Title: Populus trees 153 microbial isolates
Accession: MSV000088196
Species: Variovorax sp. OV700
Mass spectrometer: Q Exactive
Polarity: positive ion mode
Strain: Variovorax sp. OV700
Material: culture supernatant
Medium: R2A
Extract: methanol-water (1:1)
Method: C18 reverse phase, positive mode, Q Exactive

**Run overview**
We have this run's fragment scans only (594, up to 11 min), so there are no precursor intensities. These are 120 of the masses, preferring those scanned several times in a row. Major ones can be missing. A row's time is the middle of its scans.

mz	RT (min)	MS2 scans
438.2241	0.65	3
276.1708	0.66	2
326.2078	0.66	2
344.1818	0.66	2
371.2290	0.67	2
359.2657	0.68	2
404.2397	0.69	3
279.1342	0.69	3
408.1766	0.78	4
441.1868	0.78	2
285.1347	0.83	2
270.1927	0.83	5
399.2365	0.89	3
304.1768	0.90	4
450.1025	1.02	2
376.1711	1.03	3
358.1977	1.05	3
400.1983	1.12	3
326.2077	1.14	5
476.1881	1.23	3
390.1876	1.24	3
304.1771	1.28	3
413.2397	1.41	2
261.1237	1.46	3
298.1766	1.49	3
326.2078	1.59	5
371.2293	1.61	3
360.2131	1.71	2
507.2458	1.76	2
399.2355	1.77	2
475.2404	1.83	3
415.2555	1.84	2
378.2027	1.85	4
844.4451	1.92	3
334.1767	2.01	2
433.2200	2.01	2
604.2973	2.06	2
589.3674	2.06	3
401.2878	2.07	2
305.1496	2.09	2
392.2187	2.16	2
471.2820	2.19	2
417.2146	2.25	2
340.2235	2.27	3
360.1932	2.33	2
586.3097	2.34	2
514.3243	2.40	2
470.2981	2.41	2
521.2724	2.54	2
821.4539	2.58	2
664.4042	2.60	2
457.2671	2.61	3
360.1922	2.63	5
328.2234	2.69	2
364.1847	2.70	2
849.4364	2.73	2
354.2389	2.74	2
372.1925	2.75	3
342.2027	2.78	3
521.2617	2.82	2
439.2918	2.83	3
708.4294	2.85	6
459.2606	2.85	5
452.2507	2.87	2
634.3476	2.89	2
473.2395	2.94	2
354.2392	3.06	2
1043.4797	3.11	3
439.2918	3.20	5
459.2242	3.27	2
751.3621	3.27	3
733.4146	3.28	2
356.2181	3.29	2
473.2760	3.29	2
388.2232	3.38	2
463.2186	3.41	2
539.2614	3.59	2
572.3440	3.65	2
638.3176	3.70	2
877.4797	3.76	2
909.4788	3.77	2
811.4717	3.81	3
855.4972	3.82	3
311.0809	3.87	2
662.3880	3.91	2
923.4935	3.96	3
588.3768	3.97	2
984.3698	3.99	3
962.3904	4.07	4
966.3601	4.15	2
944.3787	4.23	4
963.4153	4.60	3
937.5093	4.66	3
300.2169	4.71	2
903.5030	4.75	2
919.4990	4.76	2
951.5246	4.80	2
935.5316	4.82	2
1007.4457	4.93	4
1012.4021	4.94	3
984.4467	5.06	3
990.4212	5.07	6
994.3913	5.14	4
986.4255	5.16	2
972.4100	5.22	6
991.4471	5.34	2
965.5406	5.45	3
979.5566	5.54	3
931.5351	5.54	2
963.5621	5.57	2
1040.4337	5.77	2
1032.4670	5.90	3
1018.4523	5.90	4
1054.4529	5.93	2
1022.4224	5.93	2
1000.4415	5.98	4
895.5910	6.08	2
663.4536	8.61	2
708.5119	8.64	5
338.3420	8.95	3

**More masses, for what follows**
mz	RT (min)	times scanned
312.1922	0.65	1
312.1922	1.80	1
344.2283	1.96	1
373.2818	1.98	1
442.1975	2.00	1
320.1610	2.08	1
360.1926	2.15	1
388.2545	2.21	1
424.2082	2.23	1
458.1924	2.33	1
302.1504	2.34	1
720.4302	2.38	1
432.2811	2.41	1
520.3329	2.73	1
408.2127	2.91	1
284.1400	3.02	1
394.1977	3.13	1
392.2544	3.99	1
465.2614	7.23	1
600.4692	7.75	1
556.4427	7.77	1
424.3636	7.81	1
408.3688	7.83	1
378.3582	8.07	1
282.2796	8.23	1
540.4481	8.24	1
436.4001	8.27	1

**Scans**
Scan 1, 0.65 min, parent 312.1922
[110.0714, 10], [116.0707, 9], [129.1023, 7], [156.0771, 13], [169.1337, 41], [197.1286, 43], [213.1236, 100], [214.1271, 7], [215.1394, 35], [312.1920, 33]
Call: Tentatively Val-pro-pro, CC(C)C(N)C(=O)N1CCCC1C(=O)N1CCCC1C(=O)O or a related isomer (C15H25N3O4, [M+H]+). Likely class: Polypeptides.
Peak formulas, by exact mass: 110.0714 C5H8N3+; 116.0707 C5H10NO2+; 129.1023 C6H13N2O+; 156.0771 C6H10N3O2+; 169.1337 C9H17N2O+; 197.1286 C10H17N2O2+; 213.1236 C10H17N2O3+ (C5H9NO lost); 215.1394 C10H19N2O3+ (C5H7NO lost); 312.1920 precursor

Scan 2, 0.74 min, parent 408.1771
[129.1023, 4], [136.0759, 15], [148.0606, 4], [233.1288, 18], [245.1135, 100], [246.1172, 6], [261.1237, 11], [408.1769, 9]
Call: Likely Tyr-Pro-Glu, NC(Cc1ccc(O)cc1)C(=O)N1CCCC1C(=O)NC(CCC(=O)O)C(=O)O or a close isomer (C19H25N3O7, [M+H]+). Likely class: Polypeptides.
Peak formulas, by exact mass: 136.0759 C8H10NO+; 233.1288 C13H17N2O2+; 245.1135 C10H17N2O5+; 261.1237 C14H17N2O3+; 408.1769 precursor

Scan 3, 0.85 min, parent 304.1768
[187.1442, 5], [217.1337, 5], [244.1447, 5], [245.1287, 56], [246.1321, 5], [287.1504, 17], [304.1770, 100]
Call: Likely N=C(N)NCCCC1NC(=O)C(Cc2ccccc2)NC1=O or a close isomer (C15H21N5O2, [M+H]+). Likely class: Carboxylic acids and derivatives.
Peak formulas, by exact mass: 187.1442 C9H19N2O2+; 217.1337 C13H17N2O+ (C2H5N3O lost); 244.1447 C14H18N3O+ (CH4N2O lost); 245.1287 C14H17N2O2+ (CH5N3 lost); 287.1504 C15H19N4O2+ (NH3 lost); 304.1770 precursor

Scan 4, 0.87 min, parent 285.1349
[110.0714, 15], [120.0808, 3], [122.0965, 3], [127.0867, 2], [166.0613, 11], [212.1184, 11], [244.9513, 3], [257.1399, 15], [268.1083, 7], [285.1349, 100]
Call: Tentatively CYCLO(-HIS-PHE), O=C1NC(Cc2cnc[nH]2)C(=O)NC1Cc1ccccc1 or a related isomer (C15H16N4O2, [M+H]+). Likely class: Carboxylic acids and derivatives.
Peak formulas, by exact mass: 110.0714 C5H8N3+; 120.0808 C8H10N+; 122.0965 C8H12N+; 127.0867 C6H11N2O+; 166.0613 C7H8N3O2+; 212.1184 C13H14N3+ (C2H3NO2 lost); 257.1399 C14H17N4O+ (CO lost); 268.1083 C15H14N3O2+ (NH3 lost); 285.1349 precursor

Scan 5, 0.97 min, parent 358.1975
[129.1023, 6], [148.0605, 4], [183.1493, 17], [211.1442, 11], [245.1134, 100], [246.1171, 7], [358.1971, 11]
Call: Tentatively Ile-Pro-Glu, CCC(C)C(N)C(=O)N1CCCC1C(=O)NC(CCC(=O)O)C(=O)O or a related isomer (C16H27N3O6, [M+H]+).
Peak formulas, by exact mass: 129.1023 C6H13N2O+; 183.1493 C10H19N2O+; 211.1442 C11H19N2O2+; 245.1134 C10H17N2O5+; 358.1971 precursor
Possible structures for C16H27N3O6 [M+H]+ (probability): 0.16 Ile-Pro-Glu, CCC(C)C(N)C(=O)N1CCCC1C(=O)NC(CCC(=O)O)C(=O)O; 0.10 Leu-Pro-Glu, CC(C)CC(N)C(=O)N1CCCC1C(=O)NC(CCC(=O)O)C(=O)O; 0.74 something else

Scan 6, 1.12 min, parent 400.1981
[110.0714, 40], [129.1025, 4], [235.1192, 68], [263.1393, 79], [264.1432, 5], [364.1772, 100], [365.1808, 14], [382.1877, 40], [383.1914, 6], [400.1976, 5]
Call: Tentatively NC(Cc1cnc[nH]1)C(=O)N1CCCC1C(=O)NC(Cc1ccccc1)C(=O)O or a related isomer (C20H25N5O4, [M+H]+). Likely class: Polypeptides.
Peak formulas, by exact mass: 110.0714 C5H8N3+; 235.1192 C11H15N4O2+; 263.1393 C14H19N2O3+; 364.1772 C20H22N5O2+ (2 H2O lost); 382.1877 C20H24N5O3+ (H2O lost); 400.1976 precursor

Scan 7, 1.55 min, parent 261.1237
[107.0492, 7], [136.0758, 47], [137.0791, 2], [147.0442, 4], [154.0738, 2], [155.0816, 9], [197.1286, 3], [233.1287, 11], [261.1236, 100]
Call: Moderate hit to cyclo(tyrosyl-prolyl), O=C1C(Cc2ccc(O)cc2)N=C(O)C2CCCN12; C14H16N2O3 as [M+H]+. The formula is firmer than the structure. Compound class: Carboxylic acids and derivatives.
Peak formulas, by exact mass: 107.0492 C7H7O+; 136.0758 C8H10NO+; 147.0442 C9H7O2+; 155.0816 C7H11N2O2+; 233.1287 C13H17N2O2+ (CO lost); 261.1236 precursor

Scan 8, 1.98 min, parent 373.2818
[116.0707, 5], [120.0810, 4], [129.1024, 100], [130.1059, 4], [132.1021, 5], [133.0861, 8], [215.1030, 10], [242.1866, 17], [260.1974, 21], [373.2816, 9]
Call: Tentatively Lys-Ile-Leu, CCC(C)C(NC(=O)C(N)CCCCN)C(=O)NC(CC(C)C)C(=O)O or a related isomer (C18H36N4O4, [M+H]+). Likely class: Polypeptides.
Peak formulas, by exact mass: 116.0707 C5H10NO2+; 120.0810 C8H10N+; 129.1024 C6H13N2O+; 132.1021 C6H14NO2+; 215.1030 C9H15N2O4+; 242.1866 C12H24N3O2+; 260.1974 C12H26N3O3+; 373.2816 precursor

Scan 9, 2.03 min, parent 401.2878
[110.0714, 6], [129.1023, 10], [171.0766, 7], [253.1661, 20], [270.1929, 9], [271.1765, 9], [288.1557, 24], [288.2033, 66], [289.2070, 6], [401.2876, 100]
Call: Likely IIR, CCC(C)C(N)C(=O)NC(C(=O)NC(CCCN=C(N)N)C(=O)O)C(C)CC or a close isomer (C18H36N6O4, [M+H]+). Likely class: Polypeptides.
Peak formulas, by exact mass: 110.0714 C5H8N3+; 129.1023 C6H13N2O+; 171.0766 C7H11N2O3+; 253.1661 C12H21N4O2+; 270.1929 C12H24N5O2+; 271.1765 C12H23N4O3+; 288.2033 C12H26N5O3+; 401.2876 precursor

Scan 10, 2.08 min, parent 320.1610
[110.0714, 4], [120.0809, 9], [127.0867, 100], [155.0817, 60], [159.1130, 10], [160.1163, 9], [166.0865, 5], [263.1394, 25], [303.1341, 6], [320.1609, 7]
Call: Likely Gly-Pro-Phe, NCC(=O)N1CCCC1C(=O)NC(Cc1ccccc1)C(=O)O or a close isomer (C16H21N3O4, [M+H]+). Likely class: Polypeptides.
Peak formulas, by exact mass: 110.0714 C5H8N3+; 120.0809 C8H10N+; 127.0867 C6H11N2O+; 155.0817 C7H11N2O2+; 159.1130 C7H15N2O2+; 166.0865 C9H12NO2+; 263.1394 C14H19N2O3+ (C2H3NO lost); 303.1341 C16H19N2O4+ (NH3 lost); 320.1609 precursor

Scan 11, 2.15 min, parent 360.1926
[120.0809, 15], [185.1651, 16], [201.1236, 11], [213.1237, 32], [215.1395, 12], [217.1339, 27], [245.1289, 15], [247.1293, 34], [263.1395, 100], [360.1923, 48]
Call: Tentatively Pro-Pro-Phe, O=C(O)C(Cc1ccccc1)NC(=O)C1CCCN1C(=O)C1CCCN1 or a related isomer (C19H25N3O4, [M+H]+). Likely class: Polypeptides.
Peak formulas, by exact mass: 120.0809 C8H10N+; 185.1651 C10H21N2O+; 201.1236 C9H17N2O3+; 213.1237 C10H17N2O3+; 215.1395 C10H19N2O3+; 217.1339 C13H17N2O+; 245.1289 C14H17N2O2+; 263.1395 C14H19N2O3+ (C5H7NO lost); 360.1923 precursor

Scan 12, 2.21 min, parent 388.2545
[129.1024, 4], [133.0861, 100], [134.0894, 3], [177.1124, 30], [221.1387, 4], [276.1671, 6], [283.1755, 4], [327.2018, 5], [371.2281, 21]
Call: C16H34O9, seen as [M+NH4]+; assigned to Octaethylene glycol, OCCOCCOCCOCCOCCOCCOCCOCCO. Likely class: Organooxygen compounds.
Peak formulas, by exact mass: 133.0861 C6H13O3+ (piece *CCOCCOCCO); 177.1124 C8H17O4+ (piece *CCOCCOCCOCCO); 283.1755 C12H27O7+ (piece *OCCOCCOCCOCCOCCOCCO); 327.2018 C14H31O8+ (piece *OCCOCCOCCOCCOCCOCCOCCO); 371.2281 C16H35O9+ (NH3 lost)
Possible structures for C16H34O9 [M+NH4]+ (probability): 0.91 Octaethylene glycol, OCCOCCOCCOCCOCCOCCOCCOCCO; 0.09 something else

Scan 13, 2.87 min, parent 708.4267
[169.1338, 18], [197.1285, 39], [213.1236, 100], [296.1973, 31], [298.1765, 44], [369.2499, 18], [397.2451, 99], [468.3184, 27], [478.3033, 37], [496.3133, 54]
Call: Likely CC(C)C(NC(=O)C(NC(=O)C1CCCN1C(=O)C(N)C(C)O)C(C)C)C(=O)NC(C(=O)N1CCCC1C(=O)N1CCCC1C(=O)O)C(C)C or a close isomer (C34H57N7O9, [M+H]+). Likely class: Polypeptides.
Peak formulas, by exact mass: 169.1338 C9H17N2O+; 197.1285 C10H17N2O2+; 213.1236 C10H17N2O3+; 296.1973 C15H26N3O3+; 298.1765 C14H24N3O4+; 496.3133 C24H42N5O6+

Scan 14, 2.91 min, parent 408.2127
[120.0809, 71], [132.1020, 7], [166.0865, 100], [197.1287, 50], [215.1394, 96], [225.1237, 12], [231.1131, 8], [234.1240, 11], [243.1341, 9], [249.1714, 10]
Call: Tentatively Glu-Leu-Phe, CC(C)CC(NC(=O)C(N)CCC(=O)O)C(=O)NC(Cc1ccccc1)C(=O)O or a related isomer (C20H29N3O6, [M+H]+). Likely class: Polypeptides.
Peak formulas, by exact mass: 120.0809 C8H10N+; 132.1020 C6H14NO2+; 166.0865 C9H12NO2+; 197.1287 C10H17N2O2+; 215.1394 C10H19N2O3+; 225.1237 C11H17N2O3+; 231.1131 C13H15N2O2+; 234.1240 C12H16N3O2+; 243.1341 C11H19N2O4+
Possible structures for C20H29N3O6 [M+H]+ (probability): 0.27 Glu-Leu-Phe, CC(C)CC(NC(=O)C(N)CCC(=O)O)C(=O)NC(Cc1ccccc1)C(=O)O; 0.73 something else

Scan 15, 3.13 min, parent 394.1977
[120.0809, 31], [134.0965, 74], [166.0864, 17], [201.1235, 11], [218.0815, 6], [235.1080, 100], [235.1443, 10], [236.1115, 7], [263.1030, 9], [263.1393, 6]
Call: Tentatively Leu-Asp-Phe, CC(C)CC(N)C(=O)NC(CC(=O)O)C(=O)NC(Cc1ccccc1)C(=O)O or a related isomer (C19H27N3O6, [M+H]+).
Peak formulas, by exact mass: 120.0809 C8H10N+; 134.0965 C9H12N+; 166.0864 C9H12NO2+; 201.1235 C9H17N2O3+; 218.0815 C12H12NO3+; 235.1080 C12H15N2O3+; 235.1443 C13H19N2O2+; 263.1030 C13H15N2O4+; 263.1393 C14H19N2O3+

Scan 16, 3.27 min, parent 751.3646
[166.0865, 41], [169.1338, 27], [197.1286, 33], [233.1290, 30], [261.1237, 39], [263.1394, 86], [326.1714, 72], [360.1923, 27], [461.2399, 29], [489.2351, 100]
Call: Likely CC(C)C(NC(=O)C1CCCN1C(=O)C(N)Cc1ccc(O)cc1)C(=O)NC(CCC(=O)O)C(=O)N1CCCC1C(=O)NC(Cc1ccccc1)C(=O)O or a close isomer (C38H50N6O10, [M+H]+). Likely class: Carboxylic acids and derivatives. This scan alone may not settle the call.
Peak formulas, by exact mass: 166.0865 C9H12NO2+; 169.1338 C9H17N2O+; 197.1286 C10H17N2O2+; 233.1290 C13H17N2O2+; 261.1237 C14H17N2O3+; 263.1394 C14H19N2O3+; 326.1714 C15H24N3O5+; 360.1923 C19H26N3O4+; 489.2351 C24H33N4O7+

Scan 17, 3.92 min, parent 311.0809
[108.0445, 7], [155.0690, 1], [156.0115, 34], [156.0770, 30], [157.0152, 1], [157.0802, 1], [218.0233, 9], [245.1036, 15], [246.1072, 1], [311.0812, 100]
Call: [M+H]+ of Sulfadimethoxine (C12H14N4O4S); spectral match. COc1cc(NS(=O)(=O)c2ccc(N)cc2)nc(OC)n1. Belongs to Benzene and substituted derivatives.
Peak formulas, by exact mass: 108.0445 C6H6NO+; 156.0115 C6H6NO2S+ (piece *S(=O)(=O)c1ccc(N)cc1); 156.0770 C6H10N3O2+ (piece *Nc1cc(OC)nc(OC)n1); 218.0233 C6H8N3O4S+ (piece *S(=O)(=O)Nc1cc(OC)nc(OC)n1); 245.1036 C12H13N4O2+ (H2O2S lost); 311.0812 precursor

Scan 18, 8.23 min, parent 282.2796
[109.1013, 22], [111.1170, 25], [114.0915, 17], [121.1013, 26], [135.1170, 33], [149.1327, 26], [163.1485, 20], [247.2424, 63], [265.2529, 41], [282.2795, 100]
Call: A weak lead: FA 18:1 amide, C18H35NO, [M+H]+.
Peak formulas, by exact mass: 109.1013 C8H13+; 111.1170 C8H15+; 114.0915 C6H12NO+; 121.1013 C9H13+; 135.1170 C10H15+; 149.1327 C11H17+; 247.2424 C18H31+ (H2O + NH3 lost); 265.2529 C18H33O+ (NH3 lost); 282.2795 precursor

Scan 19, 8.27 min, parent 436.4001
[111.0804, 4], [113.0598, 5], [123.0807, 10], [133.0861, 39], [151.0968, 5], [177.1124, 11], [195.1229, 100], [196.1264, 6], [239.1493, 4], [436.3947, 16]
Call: Tentatively 2-[2-[2-(2-hexadecoxyethoxy)ethoxy]ethoxy]ethanol, CCCCCCCCCCCCCCCCOCCOCCOCCOCCO or a related isomer (C24H50O5, [M+NH4]+). Likely class: Organooxygen compounds.
Peak formulas, by exact mass: 111.0804 C7H11O+; 113.0598 C6H9O2+; 123.0807 C8H11O+; 151.0968 C6H15O4+; 195.1229 C8H19O5+

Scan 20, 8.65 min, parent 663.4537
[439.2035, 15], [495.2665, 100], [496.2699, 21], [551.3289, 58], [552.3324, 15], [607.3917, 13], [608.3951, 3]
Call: Likely Tris(2,4-di-tert-butylphenyl)phosphate, CC(C)(C)c1ccc(OP(=O)(Oc2ccc(C(C)(C)C)cc2C(C)(C)C)Oc2ccc(C(C)(C)C)cc2C(C)(C)C)c(C(C)(C)C)c1 (C42H63O4P, [M+H]+). Likely class: Organic phosphoric acids and derivatives.
Peak formulas, by exact mass: 439.2035 C26H32O4P+; 495.2665 C30H40O4P+; 551.3289 C34H48O4P+; 607.3917 C38H56O4P+ (C4H8 lost)
Possible structures for C42H63O4P [M+H]+ (probability): 0.84 Tris(2,4-di-tert-butylphenyl)phosphate, CC(C)(C)c1ccc(OP(=O)(Oc2ccc(C(C)(C)C)cc2C(C)(C)C)Oc2ccc(C(C)(C)C)cc2C(C)(C)C)c(C(C)(C)C)c1; 0.16 something else

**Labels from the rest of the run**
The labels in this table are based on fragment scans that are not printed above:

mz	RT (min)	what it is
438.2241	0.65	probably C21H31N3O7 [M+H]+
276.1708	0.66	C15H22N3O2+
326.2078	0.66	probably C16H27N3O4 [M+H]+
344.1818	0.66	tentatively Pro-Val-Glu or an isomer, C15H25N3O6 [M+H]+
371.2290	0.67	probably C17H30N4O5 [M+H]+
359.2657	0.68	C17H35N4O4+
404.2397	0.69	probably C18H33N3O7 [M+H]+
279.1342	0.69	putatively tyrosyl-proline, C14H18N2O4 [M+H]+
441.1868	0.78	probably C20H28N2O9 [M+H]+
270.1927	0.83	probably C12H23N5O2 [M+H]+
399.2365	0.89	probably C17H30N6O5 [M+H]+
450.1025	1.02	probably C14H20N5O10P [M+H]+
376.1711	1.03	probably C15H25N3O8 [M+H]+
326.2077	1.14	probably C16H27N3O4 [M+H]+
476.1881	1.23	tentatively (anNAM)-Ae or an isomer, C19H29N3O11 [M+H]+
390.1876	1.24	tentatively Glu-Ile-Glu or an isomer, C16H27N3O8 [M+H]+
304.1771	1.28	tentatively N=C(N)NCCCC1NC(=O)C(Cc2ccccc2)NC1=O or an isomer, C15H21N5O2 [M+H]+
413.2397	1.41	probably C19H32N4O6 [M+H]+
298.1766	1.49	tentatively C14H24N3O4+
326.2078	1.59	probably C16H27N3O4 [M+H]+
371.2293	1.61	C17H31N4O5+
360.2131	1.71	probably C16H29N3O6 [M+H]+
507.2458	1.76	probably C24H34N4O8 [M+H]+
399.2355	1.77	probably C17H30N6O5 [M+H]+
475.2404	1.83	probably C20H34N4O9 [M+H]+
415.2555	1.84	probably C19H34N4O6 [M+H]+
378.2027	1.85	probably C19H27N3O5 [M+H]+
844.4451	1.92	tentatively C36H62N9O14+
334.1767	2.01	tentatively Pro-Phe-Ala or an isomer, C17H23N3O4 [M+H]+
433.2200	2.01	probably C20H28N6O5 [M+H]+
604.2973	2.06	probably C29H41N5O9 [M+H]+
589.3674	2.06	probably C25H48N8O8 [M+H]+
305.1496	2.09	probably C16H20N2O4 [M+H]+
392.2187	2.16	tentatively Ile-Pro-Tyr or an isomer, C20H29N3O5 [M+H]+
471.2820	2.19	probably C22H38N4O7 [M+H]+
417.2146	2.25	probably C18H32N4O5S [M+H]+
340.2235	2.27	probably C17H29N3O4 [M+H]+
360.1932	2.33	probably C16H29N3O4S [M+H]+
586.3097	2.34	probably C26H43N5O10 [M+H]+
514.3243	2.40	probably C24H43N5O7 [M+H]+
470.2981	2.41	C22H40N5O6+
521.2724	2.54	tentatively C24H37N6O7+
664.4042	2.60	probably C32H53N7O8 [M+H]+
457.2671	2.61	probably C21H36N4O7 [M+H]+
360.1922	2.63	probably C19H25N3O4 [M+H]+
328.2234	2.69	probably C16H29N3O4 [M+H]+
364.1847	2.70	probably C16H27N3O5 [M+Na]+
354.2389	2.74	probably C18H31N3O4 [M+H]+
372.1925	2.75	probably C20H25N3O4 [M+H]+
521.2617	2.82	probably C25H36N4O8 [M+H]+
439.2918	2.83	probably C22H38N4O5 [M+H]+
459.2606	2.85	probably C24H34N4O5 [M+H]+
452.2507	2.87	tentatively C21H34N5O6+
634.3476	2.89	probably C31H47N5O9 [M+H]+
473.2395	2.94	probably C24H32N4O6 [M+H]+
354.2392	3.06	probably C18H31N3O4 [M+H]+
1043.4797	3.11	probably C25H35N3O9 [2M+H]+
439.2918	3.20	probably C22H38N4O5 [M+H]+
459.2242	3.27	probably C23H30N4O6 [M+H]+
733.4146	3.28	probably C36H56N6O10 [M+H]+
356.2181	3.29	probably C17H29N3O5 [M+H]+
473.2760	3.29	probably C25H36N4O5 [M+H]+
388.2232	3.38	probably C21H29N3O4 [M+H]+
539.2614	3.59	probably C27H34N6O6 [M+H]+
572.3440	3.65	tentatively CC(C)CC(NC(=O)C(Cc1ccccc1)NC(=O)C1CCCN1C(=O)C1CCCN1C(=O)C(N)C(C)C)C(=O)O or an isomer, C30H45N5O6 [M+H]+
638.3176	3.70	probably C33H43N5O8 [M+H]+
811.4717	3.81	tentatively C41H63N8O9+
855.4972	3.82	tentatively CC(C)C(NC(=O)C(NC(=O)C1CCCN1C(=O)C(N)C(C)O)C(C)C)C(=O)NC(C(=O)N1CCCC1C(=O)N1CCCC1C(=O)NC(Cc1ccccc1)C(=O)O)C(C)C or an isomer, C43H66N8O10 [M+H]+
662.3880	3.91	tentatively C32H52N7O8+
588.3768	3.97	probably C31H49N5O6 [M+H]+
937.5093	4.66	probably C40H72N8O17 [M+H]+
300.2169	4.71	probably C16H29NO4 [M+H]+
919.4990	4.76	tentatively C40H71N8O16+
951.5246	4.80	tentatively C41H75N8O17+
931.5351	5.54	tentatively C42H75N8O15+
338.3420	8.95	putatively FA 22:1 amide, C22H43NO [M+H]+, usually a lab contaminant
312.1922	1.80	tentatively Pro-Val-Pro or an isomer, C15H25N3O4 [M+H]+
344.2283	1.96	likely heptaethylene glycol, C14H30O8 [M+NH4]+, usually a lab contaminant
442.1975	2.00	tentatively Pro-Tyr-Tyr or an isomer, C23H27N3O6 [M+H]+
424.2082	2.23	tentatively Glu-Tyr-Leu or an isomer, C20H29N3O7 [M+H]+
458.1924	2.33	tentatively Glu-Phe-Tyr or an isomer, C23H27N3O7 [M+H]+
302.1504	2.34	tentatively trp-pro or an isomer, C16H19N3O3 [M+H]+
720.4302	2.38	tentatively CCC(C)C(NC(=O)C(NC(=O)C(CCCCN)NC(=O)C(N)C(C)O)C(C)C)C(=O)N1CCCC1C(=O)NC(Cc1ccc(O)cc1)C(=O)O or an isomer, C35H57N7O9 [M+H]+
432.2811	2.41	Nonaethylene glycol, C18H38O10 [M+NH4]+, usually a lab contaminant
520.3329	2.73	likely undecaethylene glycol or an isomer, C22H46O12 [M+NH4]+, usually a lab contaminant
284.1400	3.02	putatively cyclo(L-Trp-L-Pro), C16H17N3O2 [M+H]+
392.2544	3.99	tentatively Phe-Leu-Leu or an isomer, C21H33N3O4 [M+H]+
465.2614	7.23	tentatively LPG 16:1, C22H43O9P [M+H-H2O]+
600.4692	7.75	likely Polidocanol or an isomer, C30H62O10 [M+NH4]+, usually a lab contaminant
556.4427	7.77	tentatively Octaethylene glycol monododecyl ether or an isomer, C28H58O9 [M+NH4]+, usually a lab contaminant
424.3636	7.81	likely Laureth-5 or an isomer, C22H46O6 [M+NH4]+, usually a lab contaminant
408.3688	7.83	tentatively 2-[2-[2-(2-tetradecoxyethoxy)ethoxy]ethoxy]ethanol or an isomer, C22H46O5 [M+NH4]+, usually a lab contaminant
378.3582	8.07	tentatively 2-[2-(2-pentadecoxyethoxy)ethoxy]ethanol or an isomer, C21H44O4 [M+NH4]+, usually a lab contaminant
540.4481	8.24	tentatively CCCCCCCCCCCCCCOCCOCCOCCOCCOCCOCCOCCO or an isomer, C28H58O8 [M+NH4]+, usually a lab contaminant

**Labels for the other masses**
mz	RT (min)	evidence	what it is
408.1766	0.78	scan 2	likely Tyr-Pro-Glu or an isomer, C19H25N3O7 [M+H]+
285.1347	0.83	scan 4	tentatively CYCLO(-HIS-PHE) or an isomer, C15H16N4O2 [M+H]+
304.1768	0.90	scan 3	likely N=C(N)NCCCC1NC(=O)C(Cc2ccccc2)NC1=O or an isomer, C15H21N5O2 [M+H]+
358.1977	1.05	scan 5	tentatively Ile-Pro-Glu or an isomer, C16H27N3O6 [M+H]+
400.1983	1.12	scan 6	tentatively NC(Cc1cnc[nH]1)C(=O)N1CCCC1C(=O)NC(Cc1ccccc1)C(=O)O or an isomer, C20H25N5O4 [M+H]+
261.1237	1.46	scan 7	tentatively cyclo(tyrosyl-prolyl) or an isomer, C14H16N2O3 [M+H]+
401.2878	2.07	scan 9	likely IIR or an isomer, C18H36N6O4 [M+H]+
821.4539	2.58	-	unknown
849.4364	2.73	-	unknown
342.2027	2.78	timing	probably [M+H]+ of the molecule that gives 364.1847 (C16H27N3O5)
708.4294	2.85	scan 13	likely CC(C)C(NC(=O)C(NC(=O)C1CCCN1C(=O)C(N)C(C)O)C(C)C)C(=O)NC(C(=O)N1CCCC1C(=O)N1CCCC1C(=O)O)C(C)C or an isomer, C34H57N7O9 [M+H]+
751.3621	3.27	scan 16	likely CC(C)C(NC(=O)C1CCCN1C(=O)C(N)Cc1ccc(O)cc1)C(=O)NC(CCC(=O)O)C(=O)N1CCCC1C(=O)NC(Cc1ccccc1)C(=O)O or an isomer, C38H50N6O10 [M+H]+
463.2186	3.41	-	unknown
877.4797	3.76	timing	probably [M+Na]+ of the molecule that gives 855.4972 (C43H66N8O10)
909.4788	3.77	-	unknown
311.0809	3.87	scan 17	putatively Sulfadimethoxine, C12H14N4O4S [M+H]+, often an added standard
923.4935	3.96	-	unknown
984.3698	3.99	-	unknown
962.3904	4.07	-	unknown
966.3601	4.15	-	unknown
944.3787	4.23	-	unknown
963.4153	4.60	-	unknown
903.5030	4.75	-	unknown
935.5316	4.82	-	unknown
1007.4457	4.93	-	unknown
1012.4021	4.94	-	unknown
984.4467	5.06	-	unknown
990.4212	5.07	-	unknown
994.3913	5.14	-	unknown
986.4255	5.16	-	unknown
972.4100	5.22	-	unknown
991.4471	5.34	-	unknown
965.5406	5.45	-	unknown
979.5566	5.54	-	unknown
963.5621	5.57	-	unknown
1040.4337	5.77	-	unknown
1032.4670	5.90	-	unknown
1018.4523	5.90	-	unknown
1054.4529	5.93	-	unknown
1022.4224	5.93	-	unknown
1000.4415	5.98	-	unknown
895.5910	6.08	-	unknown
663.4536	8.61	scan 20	likely Tris(2,4-di-tert-butylphenyl)phosphate, C42H63O4P [M+H]+, usually a lab contaminant
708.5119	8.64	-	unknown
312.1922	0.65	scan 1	tentatively Val-pro-pro or an isomer, C15H25N3O4 [M+H]+
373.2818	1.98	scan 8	tentatively Lys-Ile-Leu or an isomer, C18H36N4O4 [M+H]+
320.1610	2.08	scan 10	likely Gly-Pro-Phe or an isomer, C16H21N3O4 [M+H]+
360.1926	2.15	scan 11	tentatively Pro-Pro-Phe or an isomer, C19H25N3O4 [M+H]+
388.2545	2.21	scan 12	Octaethylene glycol, C16H34O9 [M+NH4]+, usually a lab contaminant
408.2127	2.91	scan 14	tentatively Glu-Leu-Phe or an isomer, C20H29N3O6 [M+H]+
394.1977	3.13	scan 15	tentatively Leu-Asp-Phe or an isomer, C19H27N3O6 [M+H]+
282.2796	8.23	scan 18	tentatively FA 18:1 amide, C18H35NO [M+H]+, usually a lab contaminant
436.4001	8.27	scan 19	tentatively 2-[2-[2-(2-hexadecoxyethoxy)ethoxy]ethoxy]ethanol or an isomer, C24H50O5 [M+NH4]+, usually a lab contaminant

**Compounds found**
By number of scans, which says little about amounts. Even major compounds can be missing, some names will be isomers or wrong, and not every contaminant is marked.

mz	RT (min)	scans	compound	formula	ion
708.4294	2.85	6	likely CC(C)C(NC(=O)C(NC(=O)C1CCCN1C(=O)C(N)C(C)O)C(C)C)C(=O)NC(C(=O)N1CCCC1C(=O)N1CCCC1C(=O)O)C(C)C or an isomer	C34H57N7O9	[M+H]+
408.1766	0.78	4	likely Tyr-Pro-Glu or an isomer	C19H25N3O7	[M+H]+
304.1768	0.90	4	likely N=C(N)NCCCC1NC(=O)C(Cc2ccccc2)NC1=O or an isomer	C15H21N5O2	[M+H]+
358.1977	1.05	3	tentatively Ile-Pro-Glu or an isomer	C16H27N3O6	[M+H]+
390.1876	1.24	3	tentatively Glu-Ile-Glu or an isomer	C16H27N3O8	[M+H]+
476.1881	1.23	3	tentatively (anNAM)-Ae or an isomer	C19H29N3O11	[M+H]+
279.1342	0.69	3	putatively tyrosyl-proline	C14H18N2O4	[M+H]+
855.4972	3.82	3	tentatively CC(C)C(NC(=O)C(NC(=O)C1CCCN1C(=O)C(N)C(C)O)C(C)C)C(=O)NC(C(=O)N1CCCC1C(=O)N1CCCC1C(=O)NC(Cc1ccccc1)C(=O)O)C(C)C or an isomer	C43H66N8O10	[M+H]+
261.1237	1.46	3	tentatively cyclo(tyrosyl-prolyl) or an isomer	C14H16N2O3	[M+H]+
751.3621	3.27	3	likely CC(C)C(NC(=O)C1CCCN1C(=O)C(N)Cc1ccc(O)cc1)C(=O)NC(CCC(=O)O)C(=O)N1CCCC1C(=O)NC(Cc1ccccc1)C(=O)O or an isomer	C38H50N6O10	[M+H]+
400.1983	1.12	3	tentatively NC(Cc1cnc[nH]1)C(=O)N1CCCC1C(=O)NC(Cc1ccccc1)C(=O)O or an isomer	C20H25N5O4	[M+H]+
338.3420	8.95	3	putatively FA 22:1 amide, usually a lab contaminant	C22H43NO	[M+H]+
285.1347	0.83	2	tentatively CYCLO(-HIS-PHE) or an isomer	C15H16N4O2	[M+H]+
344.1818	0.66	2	tentatively Pro-Val-Glu or an isomer	C15H25N3O6	[M+H]+
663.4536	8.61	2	likely Tris(2,4-di-tert-butylphenyl)phosphate, usually a lab contaminant	C42H63O4P	[M+H]+
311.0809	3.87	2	putatively Sulfadimethoxine, often an added standard	C12H14N4O4S	[M+H]+
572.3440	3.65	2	tentatively CC(C)CC(NC(=O)C(Cc1ccccc1)NC(=O)C1CCCN1C(=O)C1CCCN1C(=O)C(N)C(C)C)C(=O)O or an isomer	C30H45N5O6	[M+H]+
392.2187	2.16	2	tentatively Ile-Pro-Tyr or an isomer	C20H29N3O5	[M+H]+
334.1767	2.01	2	tentatively Pro-Phe-Ala or an isomer	C17H23N3O4	[M+H]+
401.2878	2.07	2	likely IIR or an isomer	C18H36N6O4	[M+H]+
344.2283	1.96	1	likely heptaethylene glycol, usually a lab contaminant	C14H30O8	[M+NH4]+
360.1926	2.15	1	tentatively Pro-Pro-Phe or an isomer	C19H25N3O4	[M+H]+
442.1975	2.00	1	tentatively Pro-Tyr-Tyr or an isomer	C23H27N3O6	[M+H]+
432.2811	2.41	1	Nonaethylene glycol, usually a lab contaminant	C18H38O10	[M+NH4]+
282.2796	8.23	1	tentatively FA 18:1 amide, usually a lab contaminant	C18H35NO	[M+H]+
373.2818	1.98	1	tentatively Lys-Ile-Leu or an isomer	C18H36N4O4	[M+H]+
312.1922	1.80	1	tentatively Pro-Val-Pro or an isomer	C15H25N3O4	[M+H]+
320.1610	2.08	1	likely Gly-Pro-Phe or an isomer	C16H21N3O4	[M+H]+
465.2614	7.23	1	tentatively LPG 16:1	C22H43O9P	[M+H-H2O]+
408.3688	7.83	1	tentatively 2-[2-[2-(2-tetradecoxyethoxy)ethoxy]ethoxy]ethanol or an isomer, usually a lab contaminant	C22H46O5	[M+NH4]+
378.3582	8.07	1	tentatively 2-[2-(2-pentadecoxyethoxy)ethoxy]ethanol or an isomer, usually a lab contaminant	C21H44O4	[M+NH4]+
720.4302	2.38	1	tentatively CCC(C)C(NC(=O)C(NC(=O)C(CCCCN)NC(=O)C(N)C(C)O)C(C)C)C(=O)N1CCCC1C(=O)NC(Cc1ccc(O)cc1)C(=O)O or an isomer	C35H57N7O9	[M+H]+
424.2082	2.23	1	tentatively Glu-Tyr-Leu or an isomer	C20H29N3O7	[M+H]+
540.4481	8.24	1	tentatively CCCCCCCCCCCCCCOCCOCCOCCOCCOCCOCCOCCO or an isomer, usually a lab contaminant	C28H58O8	[M+NH4]+
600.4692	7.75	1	likely Polidocanol or an isomer, usually a lab contaminant	C30H62O10	[M+NH4]+
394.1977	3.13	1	tentatively Leu-Asp-Phe or an isomer	C19H27N3O6	[M+H]+
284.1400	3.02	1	putatively cyclo(L-Trp-L-Pro)	C16H17N3O2	[M+H]+
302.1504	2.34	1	tentatively trp-pro or an isomer	C16H19N3O3	[M+H]+
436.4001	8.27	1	tentatively 2-[2-[2-(2-hexadecoxyethoxy)ethoxy]ethoxy]ethanol or an isomer, usually a lab contaminant	C24H50O5	[M+NH4]+
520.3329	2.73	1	likely undecaethylene glycol or an isomer, usually a lab contaminant	C22H46O12	[M+NH4]+
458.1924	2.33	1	tentatively Glu-Phe-Tyr or an isomer	C23H27N3O7	[M+H]+
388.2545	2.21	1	Octaethylene glycol, usually a lab contaminant	C16H34O9	[M+NH4]+
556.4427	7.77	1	tentatively Octaethylene glycol monododecyl ether or an isomer, usually a lab contaminant	C28H58O9	[M+NH4]+
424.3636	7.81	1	likely Laureth-5 or an isomer, usually a lab contaminant	C22H46O6	[M+NH4]+
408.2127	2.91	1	tentatively Glu-Leu-Phe or an isomer	C20H29N3O6	[M+H]+
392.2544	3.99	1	tentatively Phe-Leu-Leu or an isomer	C21H33N3O4	[M+H]+
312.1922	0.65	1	tentatively Val-pro-pro or an isomer	C15H25N3O4	[M+H]+